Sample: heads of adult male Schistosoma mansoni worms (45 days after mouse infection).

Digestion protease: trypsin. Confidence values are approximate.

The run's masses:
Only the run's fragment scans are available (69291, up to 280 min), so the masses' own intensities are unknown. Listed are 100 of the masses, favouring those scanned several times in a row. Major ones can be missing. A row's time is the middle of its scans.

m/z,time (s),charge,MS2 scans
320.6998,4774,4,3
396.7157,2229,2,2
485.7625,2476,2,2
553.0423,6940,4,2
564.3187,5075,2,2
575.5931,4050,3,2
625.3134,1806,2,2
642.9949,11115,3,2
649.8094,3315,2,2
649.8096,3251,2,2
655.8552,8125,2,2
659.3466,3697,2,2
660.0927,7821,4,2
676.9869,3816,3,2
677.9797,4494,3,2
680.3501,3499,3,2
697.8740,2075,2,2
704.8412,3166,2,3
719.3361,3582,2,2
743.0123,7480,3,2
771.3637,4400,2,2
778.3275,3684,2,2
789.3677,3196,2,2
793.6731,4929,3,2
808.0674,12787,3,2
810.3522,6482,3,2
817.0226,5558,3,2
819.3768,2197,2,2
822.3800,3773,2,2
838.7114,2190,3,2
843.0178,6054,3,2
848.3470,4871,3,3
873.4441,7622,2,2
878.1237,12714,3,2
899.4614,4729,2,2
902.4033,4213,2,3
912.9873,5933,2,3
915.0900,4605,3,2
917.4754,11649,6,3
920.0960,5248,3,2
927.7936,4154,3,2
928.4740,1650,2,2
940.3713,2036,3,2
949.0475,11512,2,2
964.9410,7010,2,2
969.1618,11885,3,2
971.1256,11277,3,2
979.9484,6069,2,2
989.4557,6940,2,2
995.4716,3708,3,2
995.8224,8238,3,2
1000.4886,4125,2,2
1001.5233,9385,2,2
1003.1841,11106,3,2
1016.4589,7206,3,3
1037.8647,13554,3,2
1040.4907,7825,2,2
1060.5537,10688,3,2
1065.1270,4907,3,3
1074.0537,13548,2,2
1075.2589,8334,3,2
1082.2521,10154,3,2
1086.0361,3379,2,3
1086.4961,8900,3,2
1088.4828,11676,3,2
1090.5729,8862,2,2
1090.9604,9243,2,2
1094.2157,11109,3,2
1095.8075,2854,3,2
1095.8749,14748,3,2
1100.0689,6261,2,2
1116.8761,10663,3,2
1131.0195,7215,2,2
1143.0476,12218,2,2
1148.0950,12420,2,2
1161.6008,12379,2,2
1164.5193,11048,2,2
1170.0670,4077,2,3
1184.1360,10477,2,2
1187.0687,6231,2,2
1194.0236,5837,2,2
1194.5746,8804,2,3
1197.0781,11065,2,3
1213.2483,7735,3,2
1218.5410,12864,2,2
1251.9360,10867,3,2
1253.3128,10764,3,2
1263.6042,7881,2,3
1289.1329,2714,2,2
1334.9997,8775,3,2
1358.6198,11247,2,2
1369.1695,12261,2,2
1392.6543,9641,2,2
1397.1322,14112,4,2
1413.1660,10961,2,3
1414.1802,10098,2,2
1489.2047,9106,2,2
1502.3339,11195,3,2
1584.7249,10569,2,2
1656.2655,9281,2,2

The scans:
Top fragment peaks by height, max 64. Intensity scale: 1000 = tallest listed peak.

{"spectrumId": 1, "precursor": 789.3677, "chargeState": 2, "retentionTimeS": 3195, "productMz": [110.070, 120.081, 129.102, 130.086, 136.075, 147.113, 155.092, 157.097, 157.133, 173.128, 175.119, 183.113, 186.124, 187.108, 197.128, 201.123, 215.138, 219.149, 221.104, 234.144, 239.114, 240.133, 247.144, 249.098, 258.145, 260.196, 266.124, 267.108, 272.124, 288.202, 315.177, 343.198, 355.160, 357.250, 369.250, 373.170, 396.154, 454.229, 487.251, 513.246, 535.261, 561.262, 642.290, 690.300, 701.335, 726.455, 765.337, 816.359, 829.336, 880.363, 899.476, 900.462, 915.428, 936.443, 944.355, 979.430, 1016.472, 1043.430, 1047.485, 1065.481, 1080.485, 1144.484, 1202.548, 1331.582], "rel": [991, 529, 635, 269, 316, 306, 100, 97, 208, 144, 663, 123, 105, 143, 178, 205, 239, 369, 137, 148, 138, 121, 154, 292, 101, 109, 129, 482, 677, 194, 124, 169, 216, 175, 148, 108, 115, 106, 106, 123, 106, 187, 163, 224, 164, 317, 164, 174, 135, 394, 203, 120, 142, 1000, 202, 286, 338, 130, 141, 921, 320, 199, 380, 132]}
Labelled peaks:
imm(H)	110.070
imm(F)	120.081
y1	175.119
a2	219.149
b2	247.144
internal-EHE	396.154
b4	513.246
y4	561.262
b5	642.290
y5	690.300
y7	936.443
y8-H2O	1047.485
y8	1065.481
y9	1202.548
y10	1331.582
Likeliest peptide: FVEHEFVEEQER
Match confidence: very high

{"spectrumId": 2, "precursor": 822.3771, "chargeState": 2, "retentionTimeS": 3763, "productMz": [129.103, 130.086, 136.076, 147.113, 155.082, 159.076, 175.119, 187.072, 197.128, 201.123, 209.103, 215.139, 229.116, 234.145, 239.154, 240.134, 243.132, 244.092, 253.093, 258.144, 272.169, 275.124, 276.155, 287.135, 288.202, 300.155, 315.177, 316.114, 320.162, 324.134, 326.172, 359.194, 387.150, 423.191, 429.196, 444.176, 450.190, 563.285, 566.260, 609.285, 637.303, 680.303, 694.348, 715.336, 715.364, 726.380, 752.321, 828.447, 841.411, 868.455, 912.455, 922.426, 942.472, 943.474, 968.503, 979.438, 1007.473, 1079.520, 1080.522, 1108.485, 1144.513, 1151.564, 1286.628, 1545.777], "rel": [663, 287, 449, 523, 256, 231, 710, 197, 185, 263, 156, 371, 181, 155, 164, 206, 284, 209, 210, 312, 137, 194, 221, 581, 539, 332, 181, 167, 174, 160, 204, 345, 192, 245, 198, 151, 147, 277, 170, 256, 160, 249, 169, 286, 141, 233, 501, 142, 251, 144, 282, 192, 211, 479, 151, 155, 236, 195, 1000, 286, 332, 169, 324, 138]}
Labelled peaks:
y1-H2O	129.103
y1-NH3	130.086
y1	147.113
a2	159.076
b2	187.072
y2-H2O	258.144
y2	276.155
b3	300.155
y3-CH4SO	359.194
y3	423.191
b4	429.196
y6-CH4SO	715.364
b7	752.321
y7-CH4SO	828.447
y8-CH4SO	943.474
b9	979.438
y8	1007.473
b10	1108.485
y10-CH4SO	1151.564
Likeliest peptide: ADIEAHDINELM[Oxidation]EK
Match confidence: high

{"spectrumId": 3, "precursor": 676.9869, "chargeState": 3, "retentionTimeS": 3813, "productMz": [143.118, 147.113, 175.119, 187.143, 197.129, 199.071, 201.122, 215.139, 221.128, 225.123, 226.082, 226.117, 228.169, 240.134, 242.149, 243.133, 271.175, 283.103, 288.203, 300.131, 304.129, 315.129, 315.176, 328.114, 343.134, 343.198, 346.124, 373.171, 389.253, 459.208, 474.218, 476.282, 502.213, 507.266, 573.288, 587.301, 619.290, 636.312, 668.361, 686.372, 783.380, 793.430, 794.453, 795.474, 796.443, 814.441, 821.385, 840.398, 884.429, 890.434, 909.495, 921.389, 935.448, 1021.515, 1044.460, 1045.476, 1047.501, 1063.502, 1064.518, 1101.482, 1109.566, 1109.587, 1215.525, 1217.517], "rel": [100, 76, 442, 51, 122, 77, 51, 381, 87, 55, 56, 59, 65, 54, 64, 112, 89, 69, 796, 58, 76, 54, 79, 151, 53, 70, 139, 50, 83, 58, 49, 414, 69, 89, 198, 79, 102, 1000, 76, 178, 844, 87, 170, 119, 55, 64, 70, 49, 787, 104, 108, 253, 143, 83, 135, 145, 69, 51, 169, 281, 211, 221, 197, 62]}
Labelled peaks:
y1	175.119
internal-TI-CO	187.143
internal-TI-H2O	197.129
internal-TI	215.139
internal-EI-H2O	225.123
b2	228.169
internal-IQ	242.149
internal-EI	243.133
y2-NH3	271.175
y2	288.203
internal-QNG	300.131
internal-DTE-H2O	328.114
b3	343.198
internal-DTE	346.124
y3	389.253
internal-DTEI	459.208
internal-KDTE	474.218
y4	476.282
b5	573.288
y5-NH3	619.290
y5	636.312
b6-H2O	668.361
b6	686.372
y6	783.380
y7	884.429
y8	1044.460
y9	1101.482
y10	1215.525
Likeliest peptide: VKDTEIQNGC[Carbamidomethyl]TFC[Carbamidomethyl]STIR
Match confidence: very high

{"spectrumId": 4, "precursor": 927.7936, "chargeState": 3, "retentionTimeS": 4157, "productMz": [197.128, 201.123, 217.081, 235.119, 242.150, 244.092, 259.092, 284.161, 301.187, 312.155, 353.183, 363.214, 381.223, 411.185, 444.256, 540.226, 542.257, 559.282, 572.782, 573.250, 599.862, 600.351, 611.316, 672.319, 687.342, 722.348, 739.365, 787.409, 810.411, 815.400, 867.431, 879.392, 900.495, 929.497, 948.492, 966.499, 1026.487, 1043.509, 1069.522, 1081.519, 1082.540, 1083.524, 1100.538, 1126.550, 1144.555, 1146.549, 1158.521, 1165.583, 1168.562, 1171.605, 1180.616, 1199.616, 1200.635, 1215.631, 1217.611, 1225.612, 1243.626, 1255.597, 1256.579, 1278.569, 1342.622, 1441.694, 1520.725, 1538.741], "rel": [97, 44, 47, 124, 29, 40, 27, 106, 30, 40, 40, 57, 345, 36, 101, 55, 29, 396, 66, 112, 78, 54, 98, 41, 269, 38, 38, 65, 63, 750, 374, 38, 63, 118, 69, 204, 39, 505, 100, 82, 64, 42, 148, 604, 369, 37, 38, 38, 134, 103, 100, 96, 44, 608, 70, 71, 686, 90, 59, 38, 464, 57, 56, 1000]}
Labelled peaks:
internal-VP	197.128
internal-TV	201.123
internal-DT	217.081
internal-PH	235.119
internal-QI	242.150
internal-DQ	244.092
internal-PVS	284.161
y3-H2O	363.214
y3	381.223
b4	444.256
b5-NH3	542.257
b5	559.282
b10(2+)	572.782
internal-PVSSSD	573.250
y5	611.316
b6	687.342
y6-NH3	722.348
a7	787.409
y7	810.411
b7	815.400
y8	867.431
y9-H2O	948.492
y9	966.499
b9-NH3	1026.487
b9	1043.509
y10	1081.519
b10-H2O	1126.550
b10	1144.555
y11	1168.562
a11	1215.631
b11-H2O	1225.612
b11	1243.626
y12	1255.597
y13	1342.622
y14	1441.694
y15-H2O	1520.725
y15	1538.741
Likeliest peptide: RSTVDQQIDTVPVSSSDVGAQTEPHK
Match confidence: very high

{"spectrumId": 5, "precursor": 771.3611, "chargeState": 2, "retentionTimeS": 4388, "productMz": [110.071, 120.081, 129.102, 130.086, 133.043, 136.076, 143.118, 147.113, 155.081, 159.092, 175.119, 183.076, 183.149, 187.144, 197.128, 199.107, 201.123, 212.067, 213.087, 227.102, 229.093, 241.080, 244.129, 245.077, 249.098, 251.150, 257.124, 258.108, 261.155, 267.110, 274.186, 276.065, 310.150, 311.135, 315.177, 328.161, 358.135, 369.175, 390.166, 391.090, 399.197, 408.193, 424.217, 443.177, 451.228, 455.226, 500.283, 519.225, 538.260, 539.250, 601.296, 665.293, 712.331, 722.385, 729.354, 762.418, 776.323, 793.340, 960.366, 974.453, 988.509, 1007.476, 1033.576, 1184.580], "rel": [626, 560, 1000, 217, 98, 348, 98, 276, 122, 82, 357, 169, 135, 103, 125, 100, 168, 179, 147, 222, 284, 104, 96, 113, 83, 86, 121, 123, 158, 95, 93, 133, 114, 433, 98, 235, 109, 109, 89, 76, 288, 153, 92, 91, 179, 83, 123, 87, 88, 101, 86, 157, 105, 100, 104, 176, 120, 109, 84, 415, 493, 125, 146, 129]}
Labelled peaks:
y1-H2O	129.102
y1-NH3	130.086
y1	147.113
imm(W)	159.092
b2-NH3	212.067
b2	229.093
b3	358.135
y8	974.453
Likeliest peptide: NNEPLPETDAQWK
Match confidence: high

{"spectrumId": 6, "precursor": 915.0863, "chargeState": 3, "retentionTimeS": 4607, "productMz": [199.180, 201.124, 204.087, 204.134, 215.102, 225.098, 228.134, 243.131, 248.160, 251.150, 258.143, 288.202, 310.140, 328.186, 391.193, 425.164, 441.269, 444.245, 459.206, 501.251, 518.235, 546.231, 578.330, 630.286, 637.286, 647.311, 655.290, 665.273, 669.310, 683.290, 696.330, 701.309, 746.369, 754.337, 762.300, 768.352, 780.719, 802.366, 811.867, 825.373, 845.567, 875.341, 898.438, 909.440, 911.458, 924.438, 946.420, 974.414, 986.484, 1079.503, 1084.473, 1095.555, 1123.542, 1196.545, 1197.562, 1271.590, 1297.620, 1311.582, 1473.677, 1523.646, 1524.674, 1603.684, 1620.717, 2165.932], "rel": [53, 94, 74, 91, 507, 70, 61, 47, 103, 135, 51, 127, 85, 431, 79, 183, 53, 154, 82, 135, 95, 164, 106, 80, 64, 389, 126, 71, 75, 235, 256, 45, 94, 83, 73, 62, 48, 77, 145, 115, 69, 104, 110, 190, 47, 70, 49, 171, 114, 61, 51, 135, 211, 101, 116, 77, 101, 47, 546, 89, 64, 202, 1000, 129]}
Labelled peaks:
b2	215.102
internal-HS	225.098
y2	248.160
internal-IH	251.150
internal-PPD	310.140
b3	328.186
internal-PPDD	425.164
b4	441.269
b5	578.330
y6-NH3	630.286
y6	647.311
y7	746.369
y8	909.440
b8-H2O	911.458
b9	986.484
a10	1095.555
b10	1123.542
y11	1196.545
y12	1311.582
y14	1523.646
y15-NH3	1603.684
y15	1620.717
y20	2165.932
Likeliest peptide: DVIIHSTYGHPPDDGTEYVGNNNTK
Match confidence: very high

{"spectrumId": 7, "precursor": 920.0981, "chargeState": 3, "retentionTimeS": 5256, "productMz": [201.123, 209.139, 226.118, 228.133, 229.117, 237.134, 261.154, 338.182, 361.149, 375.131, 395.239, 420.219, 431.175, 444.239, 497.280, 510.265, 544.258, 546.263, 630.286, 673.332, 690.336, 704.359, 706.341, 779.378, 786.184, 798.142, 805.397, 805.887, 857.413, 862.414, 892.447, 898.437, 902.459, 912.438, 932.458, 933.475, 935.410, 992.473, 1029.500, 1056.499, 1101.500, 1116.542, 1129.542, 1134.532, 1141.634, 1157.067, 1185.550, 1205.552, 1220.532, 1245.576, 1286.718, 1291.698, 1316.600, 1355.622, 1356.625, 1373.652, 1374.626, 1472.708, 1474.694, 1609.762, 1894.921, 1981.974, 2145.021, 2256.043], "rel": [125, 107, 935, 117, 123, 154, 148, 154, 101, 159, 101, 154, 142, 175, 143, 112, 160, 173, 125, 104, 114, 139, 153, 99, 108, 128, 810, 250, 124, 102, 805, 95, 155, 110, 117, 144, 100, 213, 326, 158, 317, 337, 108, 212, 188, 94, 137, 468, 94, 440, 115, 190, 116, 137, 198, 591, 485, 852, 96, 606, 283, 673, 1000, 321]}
Labelled peaks:
internal-HV-CO	209.139
internal-PQ	226.118
internal-VQ	228.133
internal-HV	237.134
a3	361.149
y4	420.219
y7	704.359
y15(2+)	805.397
y9	892.447
y17(2+)	912.438
y10	1029.500
y11	1116.542
y12	1245.576
y13-H2O	1355.622
y13-NH3	1356.625
y13	1373.652
y14	1472.708
y15	1609.762
y18	1894.921
y19	1981.974
y20	2145.021
y21-NH3	2256.043
Likeliest peptide: [Gln->pyro-Glu]-QNYPQYSATIHVQESHSTGNITSGR
Match confidence: very high

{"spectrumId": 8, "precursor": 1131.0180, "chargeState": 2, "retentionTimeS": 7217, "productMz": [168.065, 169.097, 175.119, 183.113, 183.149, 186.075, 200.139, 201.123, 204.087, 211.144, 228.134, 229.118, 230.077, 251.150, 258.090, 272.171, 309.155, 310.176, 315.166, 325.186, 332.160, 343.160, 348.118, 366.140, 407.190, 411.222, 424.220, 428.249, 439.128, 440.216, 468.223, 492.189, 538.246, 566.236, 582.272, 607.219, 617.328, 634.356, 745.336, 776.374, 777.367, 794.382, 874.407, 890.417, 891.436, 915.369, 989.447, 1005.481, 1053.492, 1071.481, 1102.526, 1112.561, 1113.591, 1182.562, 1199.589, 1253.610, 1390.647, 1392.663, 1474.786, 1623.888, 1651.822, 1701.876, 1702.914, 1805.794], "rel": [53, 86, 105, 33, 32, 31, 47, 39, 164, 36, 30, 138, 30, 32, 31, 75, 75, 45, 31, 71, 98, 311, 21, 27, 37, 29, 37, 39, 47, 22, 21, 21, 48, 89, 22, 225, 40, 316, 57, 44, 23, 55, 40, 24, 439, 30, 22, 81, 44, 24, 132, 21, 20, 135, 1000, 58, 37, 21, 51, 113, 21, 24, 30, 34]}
Labelled peaks:
internal-PA	169.097
internal-LP-CO	183.149
internal-NL-CO	200.139
a2	201.123
internal-LP	211.144
internal-NL	228.134
b2	229.118
internal-DN	230.077
internal-PC[Carbamidomethyl]	258.090
internal-PPN	309.155
y2	310.176
a3	315.166
internal-NLP	325.186
internal-PAY	332.160
b3	343.160
y3-NH3	407.190
y3	424.220
internal-YC[Carbamidomethyl]D	439.128
internal-DNLP	440.216
internal-PAYC[Carbamidomethyl]	492.189
internal-PPNPC[Carbamidomethyl]	566.236
internal-PC[Carbamidomethyl]PLN	582.272
internal-PAYC[Carbamidomethyl]D	607.219
y5-NH3	617.328
y5	634.356
internal-PC[Carbamidomethyl]PLNY	745.336
y6-NH3	777.367
y6	794.382
y7-NH3	874.407
y7	891.436
y8	1005.481
y9	1102.526
y10-NH3	1182.562
y10	1199.589
y15	1805.794
Likeliest peptide: LDNLPAYC[Carbamidomethyl]DPPNPC[Carbamidomethyl]PLNYK
Match confidence: very high

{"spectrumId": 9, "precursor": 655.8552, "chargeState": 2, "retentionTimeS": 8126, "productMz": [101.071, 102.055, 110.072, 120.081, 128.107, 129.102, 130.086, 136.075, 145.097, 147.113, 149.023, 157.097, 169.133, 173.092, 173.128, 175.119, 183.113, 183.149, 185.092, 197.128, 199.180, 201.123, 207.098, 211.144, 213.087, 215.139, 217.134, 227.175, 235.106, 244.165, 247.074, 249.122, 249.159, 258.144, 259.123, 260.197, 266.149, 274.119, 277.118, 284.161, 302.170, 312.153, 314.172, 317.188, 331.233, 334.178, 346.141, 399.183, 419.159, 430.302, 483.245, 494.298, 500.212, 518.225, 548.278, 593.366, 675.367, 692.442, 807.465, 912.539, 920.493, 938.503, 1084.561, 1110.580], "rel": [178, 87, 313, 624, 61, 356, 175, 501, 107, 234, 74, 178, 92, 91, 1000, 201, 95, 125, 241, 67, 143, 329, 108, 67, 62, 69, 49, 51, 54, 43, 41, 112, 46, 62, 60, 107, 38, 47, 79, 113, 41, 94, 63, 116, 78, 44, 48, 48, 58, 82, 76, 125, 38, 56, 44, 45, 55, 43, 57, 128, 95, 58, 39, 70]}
Labelled peaks:
y1-H2O	129.102
y1-NH3	130.086
imm(Y)	136.075
y1	147.113
a2	173.128
b2-H2O	183.113
b2	201.123
y2	260.197
b3-H2O	284.161
b3	302.170
internal-DVV	314.172
y3	331.233
internal-VYA	334.178
internal-MDV	346.141
internal-TAMD	419.159
y4	494.298
y5	593.366
y6	692.442
y7	807.465
y8-H2O	920.493
y8	938.503
y10	1110.580
Likeliest peptide: TVTAMDVVYALK
Match confidence: very high

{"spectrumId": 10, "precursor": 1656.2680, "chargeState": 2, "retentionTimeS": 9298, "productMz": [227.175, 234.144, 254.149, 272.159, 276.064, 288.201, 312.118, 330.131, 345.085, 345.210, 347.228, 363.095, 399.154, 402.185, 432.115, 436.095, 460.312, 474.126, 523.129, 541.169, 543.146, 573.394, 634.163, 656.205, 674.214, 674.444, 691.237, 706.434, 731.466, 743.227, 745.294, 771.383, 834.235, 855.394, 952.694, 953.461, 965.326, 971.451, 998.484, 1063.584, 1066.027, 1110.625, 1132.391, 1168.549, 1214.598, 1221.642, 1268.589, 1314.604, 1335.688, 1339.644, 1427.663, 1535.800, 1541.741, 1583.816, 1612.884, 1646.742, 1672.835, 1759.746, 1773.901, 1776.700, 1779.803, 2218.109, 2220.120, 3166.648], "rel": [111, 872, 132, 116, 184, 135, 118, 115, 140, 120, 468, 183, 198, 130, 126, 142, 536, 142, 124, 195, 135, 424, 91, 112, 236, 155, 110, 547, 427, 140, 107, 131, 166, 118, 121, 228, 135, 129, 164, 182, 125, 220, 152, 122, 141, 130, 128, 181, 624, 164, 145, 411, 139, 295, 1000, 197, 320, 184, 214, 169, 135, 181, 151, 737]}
Labelled peaks:
y2	234.144
internal-GTL-H2O	254.149
internal-GTL	272.159
b3-H2O	312.118
b3	330.131
internal-SC[Carbamidomethyl]D-H2O	345.085
y3	347.228
internal-SC[Carbamidomethyl]D	363.095
b4-H2O	399.154
internal-C[Carbamidomethyl]DC[Carbamidomethyl]	436.095
y4	460.312
internal-SC[Carbamidomethyl]DC[Carbamidomethyl]	523.129
y5	573.394
b6-H2O	674.214
y6	674.444
y7	731.466
b7-H2O	834.235
b8	965.326
y11	1063.584
b10-H2O	1132.391
y13	1221.642
y15	1335.688
y17	1535.800
y19	1773.901
b15	1776.700
Likeliest peptide: EAESC[Carbamidomethyl]DC[Carbamidomethyl]LQGFQLTHSLGGGTGSGMGTLLISK
Match confidence: high

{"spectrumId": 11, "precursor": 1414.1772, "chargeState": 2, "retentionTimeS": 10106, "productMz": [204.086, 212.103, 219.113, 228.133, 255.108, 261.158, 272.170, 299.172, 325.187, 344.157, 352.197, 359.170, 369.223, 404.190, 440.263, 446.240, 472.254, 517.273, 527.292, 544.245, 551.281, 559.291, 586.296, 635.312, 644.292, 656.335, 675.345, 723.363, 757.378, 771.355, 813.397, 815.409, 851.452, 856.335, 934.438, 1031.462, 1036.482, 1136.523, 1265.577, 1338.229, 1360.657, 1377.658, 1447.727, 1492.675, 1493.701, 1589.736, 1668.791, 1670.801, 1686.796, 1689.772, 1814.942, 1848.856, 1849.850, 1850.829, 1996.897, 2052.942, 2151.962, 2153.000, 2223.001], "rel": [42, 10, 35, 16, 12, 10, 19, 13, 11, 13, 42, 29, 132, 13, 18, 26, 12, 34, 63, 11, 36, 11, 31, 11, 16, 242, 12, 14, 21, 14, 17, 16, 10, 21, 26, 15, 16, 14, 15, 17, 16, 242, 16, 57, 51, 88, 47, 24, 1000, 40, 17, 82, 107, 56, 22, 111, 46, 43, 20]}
Labelled peaks:
b2	219.113
internal-IN	228.133
internal-FI	261.158
y2	272.170
internal-INA	299.172
internal-NASA	344.157
y3-NH3	352.197
y3	369.223
y4	440.263
b4	446.240
b5	517.273
y5	527.292
internal-PPDLQ	551.281
b6-H2O	586.296
y6	656.335
b7	675.345
b8-NH3	757.378
y7	771.355
y8	934.438
y10	1136.523
y12-NH3	1360.657
y12	1377.658
y13	1492.675
y14	1589.736
y15-H2O	1668.791
y15	1686.796
y16	1849.850
y17	1996.897
y19	2153.000
Likeliest peptide: AFINASAVGFYPPDLQTTYDESAPPR
Match confidence: very high

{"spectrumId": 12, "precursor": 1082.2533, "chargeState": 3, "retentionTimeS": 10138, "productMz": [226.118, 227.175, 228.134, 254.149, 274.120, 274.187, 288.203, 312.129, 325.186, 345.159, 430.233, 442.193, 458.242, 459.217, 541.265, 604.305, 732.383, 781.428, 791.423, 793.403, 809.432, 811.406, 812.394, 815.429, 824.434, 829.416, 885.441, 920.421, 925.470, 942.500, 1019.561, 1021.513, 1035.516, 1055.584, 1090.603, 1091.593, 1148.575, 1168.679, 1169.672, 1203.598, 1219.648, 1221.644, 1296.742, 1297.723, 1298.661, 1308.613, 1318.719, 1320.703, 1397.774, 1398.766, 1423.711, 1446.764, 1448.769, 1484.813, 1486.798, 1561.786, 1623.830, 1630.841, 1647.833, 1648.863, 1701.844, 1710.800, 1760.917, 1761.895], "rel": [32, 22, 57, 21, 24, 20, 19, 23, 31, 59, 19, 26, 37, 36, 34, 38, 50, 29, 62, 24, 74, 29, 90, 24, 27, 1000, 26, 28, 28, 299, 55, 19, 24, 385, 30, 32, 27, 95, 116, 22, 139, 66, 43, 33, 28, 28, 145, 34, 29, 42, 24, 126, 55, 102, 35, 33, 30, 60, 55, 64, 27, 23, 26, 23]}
Labelled peaks:
internal-PQ	226.118
internal-IL	227.175
internal-VQ	228.134
internal-IC[Carbamidomethyl]	274.120
b3	345.159
internal-LSTQ	430.233
internal-PQSE	442.193
b4	458.242
internal-PQSEV	541.265
y5	604.305
b7-H2O	791.423
b7	809.432
y7-H2O	811.406
y7-NH3	812.394
b15-H2O(2+)	815.429
b15(2+)	824.434
y7	829.416
y8-NH3	925.470
y8	942.500
b9	1019.561
y9	1055.584
b10	1090.603
y10	1168.679
b11	1219.648
y11	1296.742
b12	1318.719
y12	1397.774
y12 M+1	1398.766
b13	1446.764
y13	1484.813
b15-NH3	1630.841
b15	1647.833
b16	1760.917
Likeliest peptide: AIC[Carbamidomethyl]ILTHPIAEVQNSLSTQIIIPQSEVNR
Match confidence: very high

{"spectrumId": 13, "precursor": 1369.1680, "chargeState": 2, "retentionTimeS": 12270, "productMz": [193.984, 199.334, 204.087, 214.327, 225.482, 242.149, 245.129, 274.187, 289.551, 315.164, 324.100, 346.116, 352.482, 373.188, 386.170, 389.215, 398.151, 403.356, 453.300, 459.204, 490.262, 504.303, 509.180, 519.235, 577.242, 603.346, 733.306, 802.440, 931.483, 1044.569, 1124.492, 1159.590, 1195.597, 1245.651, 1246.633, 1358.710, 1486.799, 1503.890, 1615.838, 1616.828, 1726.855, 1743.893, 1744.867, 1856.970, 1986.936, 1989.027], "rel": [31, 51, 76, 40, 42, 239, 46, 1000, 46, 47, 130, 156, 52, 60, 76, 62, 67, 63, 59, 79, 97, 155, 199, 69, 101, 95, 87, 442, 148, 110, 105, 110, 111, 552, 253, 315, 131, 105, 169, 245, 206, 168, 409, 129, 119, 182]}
Labelled peaks:
internal-QL	242.149
internal-MI	245.129
y2	274.187
internal-ISN	315.164
b2	324.100
internal-C[Carbamidomethyl]GQ	346.116
internal-LQM	373.188
internal-QEQ	386.170
y3	389.215
internal-C[Carbamidomethyl]GQL	459.204
y4	490.262
b4	509.180
y5	603.346
b6-NH3	733.306
y7	802.440
y8	931.483
y9	1044.569
y11	1245.651
y12	1358.710
y13	1486.799
y14	1615.838
y14 M+1	1616.828
y15-NH3	1726.855
y15	1743.893
y16	1856.970
Likeliest peptide: YC[Carbamidomethyl]GQLQMIQEQISNLEAQITDVR
Match confidence: very high

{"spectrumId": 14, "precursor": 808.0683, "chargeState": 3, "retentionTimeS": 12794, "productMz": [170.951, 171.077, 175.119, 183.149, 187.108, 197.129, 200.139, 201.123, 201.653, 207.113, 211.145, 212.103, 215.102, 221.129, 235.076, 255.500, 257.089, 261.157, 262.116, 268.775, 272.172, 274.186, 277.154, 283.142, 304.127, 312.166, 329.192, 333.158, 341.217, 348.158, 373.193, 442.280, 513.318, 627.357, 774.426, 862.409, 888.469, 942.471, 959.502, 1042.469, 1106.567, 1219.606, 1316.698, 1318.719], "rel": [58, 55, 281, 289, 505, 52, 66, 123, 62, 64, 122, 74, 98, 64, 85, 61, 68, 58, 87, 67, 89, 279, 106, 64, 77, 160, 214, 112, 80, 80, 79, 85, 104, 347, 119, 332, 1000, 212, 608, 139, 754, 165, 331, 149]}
Labelled peaks:
y1	175.119
internal-PL-CO	183.149
a2	187.108
internal-PL	211.145
b2	215.102
internal-SM[Oxidation]	235.076
internal-LF	261.157
internal-NF	262.116
y2	272.172
internal-IY	277.154
y3-NH3	312.166
y3	329.192
internal-FAN	333.158
internal-SM[Oxidation]I	348.158
y4	442.280
y5	513.318
y6	627.357
y7	774.426
y8	888.469
y9-NH3	942.471
y9	959.502
y10	1106.567
y12	1316.698
Likeliest peptide: DVSFSM[Oxidation]IYFPLFANFNALGPR
Match confidence: very high

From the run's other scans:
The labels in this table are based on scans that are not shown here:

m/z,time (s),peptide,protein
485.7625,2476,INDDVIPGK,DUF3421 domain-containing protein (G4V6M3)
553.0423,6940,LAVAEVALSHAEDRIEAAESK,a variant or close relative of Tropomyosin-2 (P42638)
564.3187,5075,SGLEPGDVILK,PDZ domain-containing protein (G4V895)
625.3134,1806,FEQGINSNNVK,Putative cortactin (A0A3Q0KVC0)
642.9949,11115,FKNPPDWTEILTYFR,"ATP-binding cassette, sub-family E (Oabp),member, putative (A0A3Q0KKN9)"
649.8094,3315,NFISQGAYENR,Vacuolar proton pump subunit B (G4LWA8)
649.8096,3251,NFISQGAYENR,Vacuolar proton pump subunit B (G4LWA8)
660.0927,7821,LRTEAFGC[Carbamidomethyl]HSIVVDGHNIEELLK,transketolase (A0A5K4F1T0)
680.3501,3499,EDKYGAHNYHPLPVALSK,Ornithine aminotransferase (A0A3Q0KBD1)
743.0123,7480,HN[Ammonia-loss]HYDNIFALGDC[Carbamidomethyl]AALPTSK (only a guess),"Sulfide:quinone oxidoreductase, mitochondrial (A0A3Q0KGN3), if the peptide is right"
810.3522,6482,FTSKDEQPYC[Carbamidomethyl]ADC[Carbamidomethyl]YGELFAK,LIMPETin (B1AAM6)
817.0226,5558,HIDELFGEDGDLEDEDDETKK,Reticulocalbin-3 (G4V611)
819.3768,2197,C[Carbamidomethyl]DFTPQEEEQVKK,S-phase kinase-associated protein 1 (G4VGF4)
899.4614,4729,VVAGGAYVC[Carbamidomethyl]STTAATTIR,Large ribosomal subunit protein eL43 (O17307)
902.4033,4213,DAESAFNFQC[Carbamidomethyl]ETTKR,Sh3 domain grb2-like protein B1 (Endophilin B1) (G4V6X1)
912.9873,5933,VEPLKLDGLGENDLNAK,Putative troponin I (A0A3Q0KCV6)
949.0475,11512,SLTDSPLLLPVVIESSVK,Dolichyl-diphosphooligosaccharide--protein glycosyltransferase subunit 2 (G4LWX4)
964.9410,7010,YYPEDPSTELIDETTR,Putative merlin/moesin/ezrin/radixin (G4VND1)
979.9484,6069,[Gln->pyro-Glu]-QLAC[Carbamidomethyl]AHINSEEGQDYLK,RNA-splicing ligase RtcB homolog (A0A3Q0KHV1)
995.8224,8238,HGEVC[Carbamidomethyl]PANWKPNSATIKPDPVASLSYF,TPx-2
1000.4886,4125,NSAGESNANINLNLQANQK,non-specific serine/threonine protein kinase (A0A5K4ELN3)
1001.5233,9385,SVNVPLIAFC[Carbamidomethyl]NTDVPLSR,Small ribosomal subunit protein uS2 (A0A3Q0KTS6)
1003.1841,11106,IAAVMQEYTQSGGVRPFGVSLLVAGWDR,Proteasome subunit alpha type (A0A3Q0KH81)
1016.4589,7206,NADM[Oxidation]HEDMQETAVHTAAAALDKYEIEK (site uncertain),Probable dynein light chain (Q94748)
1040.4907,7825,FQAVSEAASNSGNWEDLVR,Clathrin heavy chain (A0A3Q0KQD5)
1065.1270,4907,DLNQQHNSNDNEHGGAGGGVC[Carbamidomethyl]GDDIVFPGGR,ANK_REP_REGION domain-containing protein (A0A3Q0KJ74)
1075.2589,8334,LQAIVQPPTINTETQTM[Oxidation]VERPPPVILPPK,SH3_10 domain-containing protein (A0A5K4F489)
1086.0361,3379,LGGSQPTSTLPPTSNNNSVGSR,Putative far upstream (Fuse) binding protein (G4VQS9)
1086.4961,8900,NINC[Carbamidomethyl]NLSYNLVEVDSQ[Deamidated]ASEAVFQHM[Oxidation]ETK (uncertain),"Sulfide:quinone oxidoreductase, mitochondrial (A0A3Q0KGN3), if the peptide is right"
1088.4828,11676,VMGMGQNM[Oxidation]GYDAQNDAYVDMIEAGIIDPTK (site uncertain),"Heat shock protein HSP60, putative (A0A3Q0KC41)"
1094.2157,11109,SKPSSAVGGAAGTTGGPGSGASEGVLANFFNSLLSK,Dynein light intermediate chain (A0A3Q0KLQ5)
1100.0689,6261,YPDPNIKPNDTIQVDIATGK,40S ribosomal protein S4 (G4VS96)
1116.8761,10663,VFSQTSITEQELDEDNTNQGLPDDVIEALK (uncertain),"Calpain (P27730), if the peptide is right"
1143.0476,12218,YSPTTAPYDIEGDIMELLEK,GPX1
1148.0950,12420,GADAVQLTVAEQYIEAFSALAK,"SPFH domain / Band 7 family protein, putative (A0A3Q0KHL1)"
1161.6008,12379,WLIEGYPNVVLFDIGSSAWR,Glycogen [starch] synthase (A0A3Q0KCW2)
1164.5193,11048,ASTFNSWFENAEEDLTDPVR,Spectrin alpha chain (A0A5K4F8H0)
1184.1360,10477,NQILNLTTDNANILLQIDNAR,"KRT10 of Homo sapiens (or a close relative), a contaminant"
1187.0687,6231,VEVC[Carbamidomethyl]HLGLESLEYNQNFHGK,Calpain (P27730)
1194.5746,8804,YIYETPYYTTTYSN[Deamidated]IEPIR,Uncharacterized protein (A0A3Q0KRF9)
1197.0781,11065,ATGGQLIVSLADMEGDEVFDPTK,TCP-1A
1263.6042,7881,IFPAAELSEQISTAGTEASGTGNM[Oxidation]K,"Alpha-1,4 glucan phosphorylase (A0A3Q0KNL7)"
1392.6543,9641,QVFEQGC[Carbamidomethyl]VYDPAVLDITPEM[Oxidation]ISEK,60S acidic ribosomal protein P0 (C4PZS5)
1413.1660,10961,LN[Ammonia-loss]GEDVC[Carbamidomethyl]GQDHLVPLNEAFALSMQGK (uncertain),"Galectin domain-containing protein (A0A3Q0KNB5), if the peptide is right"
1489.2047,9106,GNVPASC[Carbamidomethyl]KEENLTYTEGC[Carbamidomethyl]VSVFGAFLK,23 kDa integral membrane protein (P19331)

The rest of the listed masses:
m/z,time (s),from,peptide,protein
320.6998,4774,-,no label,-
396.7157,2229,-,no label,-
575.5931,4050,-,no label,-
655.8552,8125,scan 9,TVTAMDVVYALK,Histone H4 (C4QBN1)
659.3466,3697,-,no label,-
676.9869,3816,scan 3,VKDTEIQNGC[Carbamidomethyl]TFC[Carbamidomethyl]STIR,UPAR/Ly6 domain-containing protein (A0A3Q0KD07)
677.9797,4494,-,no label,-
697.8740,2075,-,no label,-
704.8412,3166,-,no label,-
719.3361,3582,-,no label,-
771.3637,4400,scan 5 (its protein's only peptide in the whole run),NNEPLPETDAQWK,inx (rests on one peptide)
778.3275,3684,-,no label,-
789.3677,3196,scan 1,FVEHEFVEEQER,Putative centrosomal protein of 135 kDa (Cep135 protein) (Centrosomal protein 4) (A0A3Q0KPZ2)
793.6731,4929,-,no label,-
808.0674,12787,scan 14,DVSFSM[Oxidation]IYFPLFANFNALGPR,Mitochondrial glutamate carrier 2 (G4VK90)
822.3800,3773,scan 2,ADIEAHDINELM[Oxidation]EK,Cofilin (G4LZY0)
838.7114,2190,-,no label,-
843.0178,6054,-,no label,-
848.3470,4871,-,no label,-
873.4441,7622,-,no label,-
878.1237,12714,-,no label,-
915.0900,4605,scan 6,DVIIHSTYGHPPDDGTEYVGNNNTK,Putative tumor protein d52 (A0A3Q0KH19)
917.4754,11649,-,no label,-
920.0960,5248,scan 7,[Gln->pyro-Glu]-QNYPQYSATIHVQESHSTGNITSGR,PDZ domain-containing protein (A0A3Q0KR42)
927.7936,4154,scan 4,RSTVDQQIDTVPVSSSDVGAQTEPHK,RRM domain-containing protein (A0A5K4F3L3)
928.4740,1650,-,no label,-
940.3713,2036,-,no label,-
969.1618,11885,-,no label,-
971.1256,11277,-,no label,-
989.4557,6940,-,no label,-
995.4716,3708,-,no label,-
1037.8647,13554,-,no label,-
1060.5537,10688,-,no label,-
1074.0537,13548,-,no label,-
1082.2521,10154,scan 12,AIC[Carbamidomethyl]ILTHPIAEVQNSLSTQIIIPQSEVNR,Rab GDP dissociation inhibitor (G4VC26)
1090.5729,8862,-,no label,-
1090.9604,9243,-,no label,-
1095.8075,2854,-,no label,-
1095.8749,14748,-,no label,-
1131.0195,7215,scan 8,LDNLPAYC[Carbamidomethyl]DPPNPC[Carbamidomethyl]PLNYK,Neuroendocrine protein 7B2 (A0A3Q0KHK1)
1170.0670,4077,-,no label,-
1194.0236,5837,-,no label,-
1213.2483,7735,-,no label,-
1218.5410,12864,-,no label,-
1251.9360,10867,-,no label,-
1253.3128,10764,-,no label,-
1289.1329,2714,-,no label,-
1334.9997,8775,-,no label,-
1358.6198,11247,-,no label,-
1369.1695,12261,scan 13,YC[Carbamidomethyl]GQLQMIQEQISNLEAQITDVR,"KRT9 of Homo sapiens (or a close relative), a contaminant"
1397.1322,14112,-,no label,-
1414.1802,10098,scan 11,AFINASAVGFYPPDLQTTYDESAPPR,Sugar nucleotide epimerase related (A0A3Q0KDE7)
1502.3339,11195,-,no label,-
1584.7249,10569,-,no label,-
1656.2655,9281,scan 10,EAESC[Carbamidomethyl]DC[Carbamidomethyl]LQGFQLTHSLGGGTGSGMGTLLISK,Tubulin beta chain (A0A3Q0KDZ1)

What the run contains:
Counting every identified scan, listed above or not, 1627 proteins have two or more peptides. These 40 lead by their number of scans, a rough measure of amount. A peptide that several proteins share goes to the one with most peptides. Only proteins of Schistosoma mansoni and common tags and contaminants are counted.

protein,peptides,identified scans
Actin-2 (P53471),88,2026
Paramyosin (A0A3Q0KIL4),142,415
Heat shock 70 kDa protein homolog (P08418),54,408
Tubulin beta chain (A0A3Q0KDZ1),41,401
"Tubulin alpha chain (sat1, Q26595)",43,385
ATP synthase subunit beta (A0A3Q0KEM2),30,369
Glyceraldehyde-3-phosphate dehydrogenase (P20287),31,347
"Heat shock protein HSP60, putative (A0A3Q0KC41)",45,319
Fructose-bisphosphate aldolase (P53442),37,316
Pyruvate kinase (A0A3Q0KH21),43,296
ATP synthase subunit alpha (G4VLJ0),40,263
"Alpha-1,4 glucan phosphorylase (A0A3Q0KNL7)",61,248
"Aldehyde dehydrogenase,putative (G4LWI3)",36,245
ADP/ATP translocase (A0A3Q0KI71),20,242
Elongation factor 1-alpha (G4VAD2),33,222
Paramyosin (P06198),69,207
Actin-1 (P53470),13,182
"Trypsin (P00761, Sus scrofa), a common contaminant",17,177
"Voltage-dependent anion-selective channel,putative (G4M1U8)",27,172
L-lactate dehydrogenase (G4VQZ5),31,169
Probable dynein light chain (Q94748),11,159
14-3-3 protein homolog 1 (Q26540),29,157
14-3-3 epsilon (Q9U491),21,149
Tropomyosin-2 (P42638),40,145
Putative myosin light chain 1 (A0A3Q0KF84),24,144
Tropomyosin-1 (P42637),28,137
Putative heat shock protein 70 (Hsp70) (G4V910),36,135
"Antigen Sm21.7 (SM21.7, P32070)",16,132
Basement membrane-specific heparan sulfate proteoglycan core protein (A0A5K4F322),106,128
LTD domain-containing protein (A0A5K4FFR4),47,128
Spectrin alpha chain (A0A5K4F8H0),93,125
Putative heat shock protein (A0A3Q0KHG3),45,124
"Sm 20.8 (Sm 20.8, P91804)",20,120
Family C2 unassigned peptidase (C02 family) (A0A3Q0KJ03),43,119
Glucose-6-phosphate isomerase (G4VPH5),31,119
transketolase (A0A5K4F1T0),32,118
Annexin B2 (C3VEV0),31,116
"2,3-bisphosphoglycerate-dependent phosphoglycerate mutase (Smp_096760, G4VJD5)",16,114
Filamin (A0A3Q0KB95),72,110
NADH-cytochrome b5 reductase (G4LXR9),22,108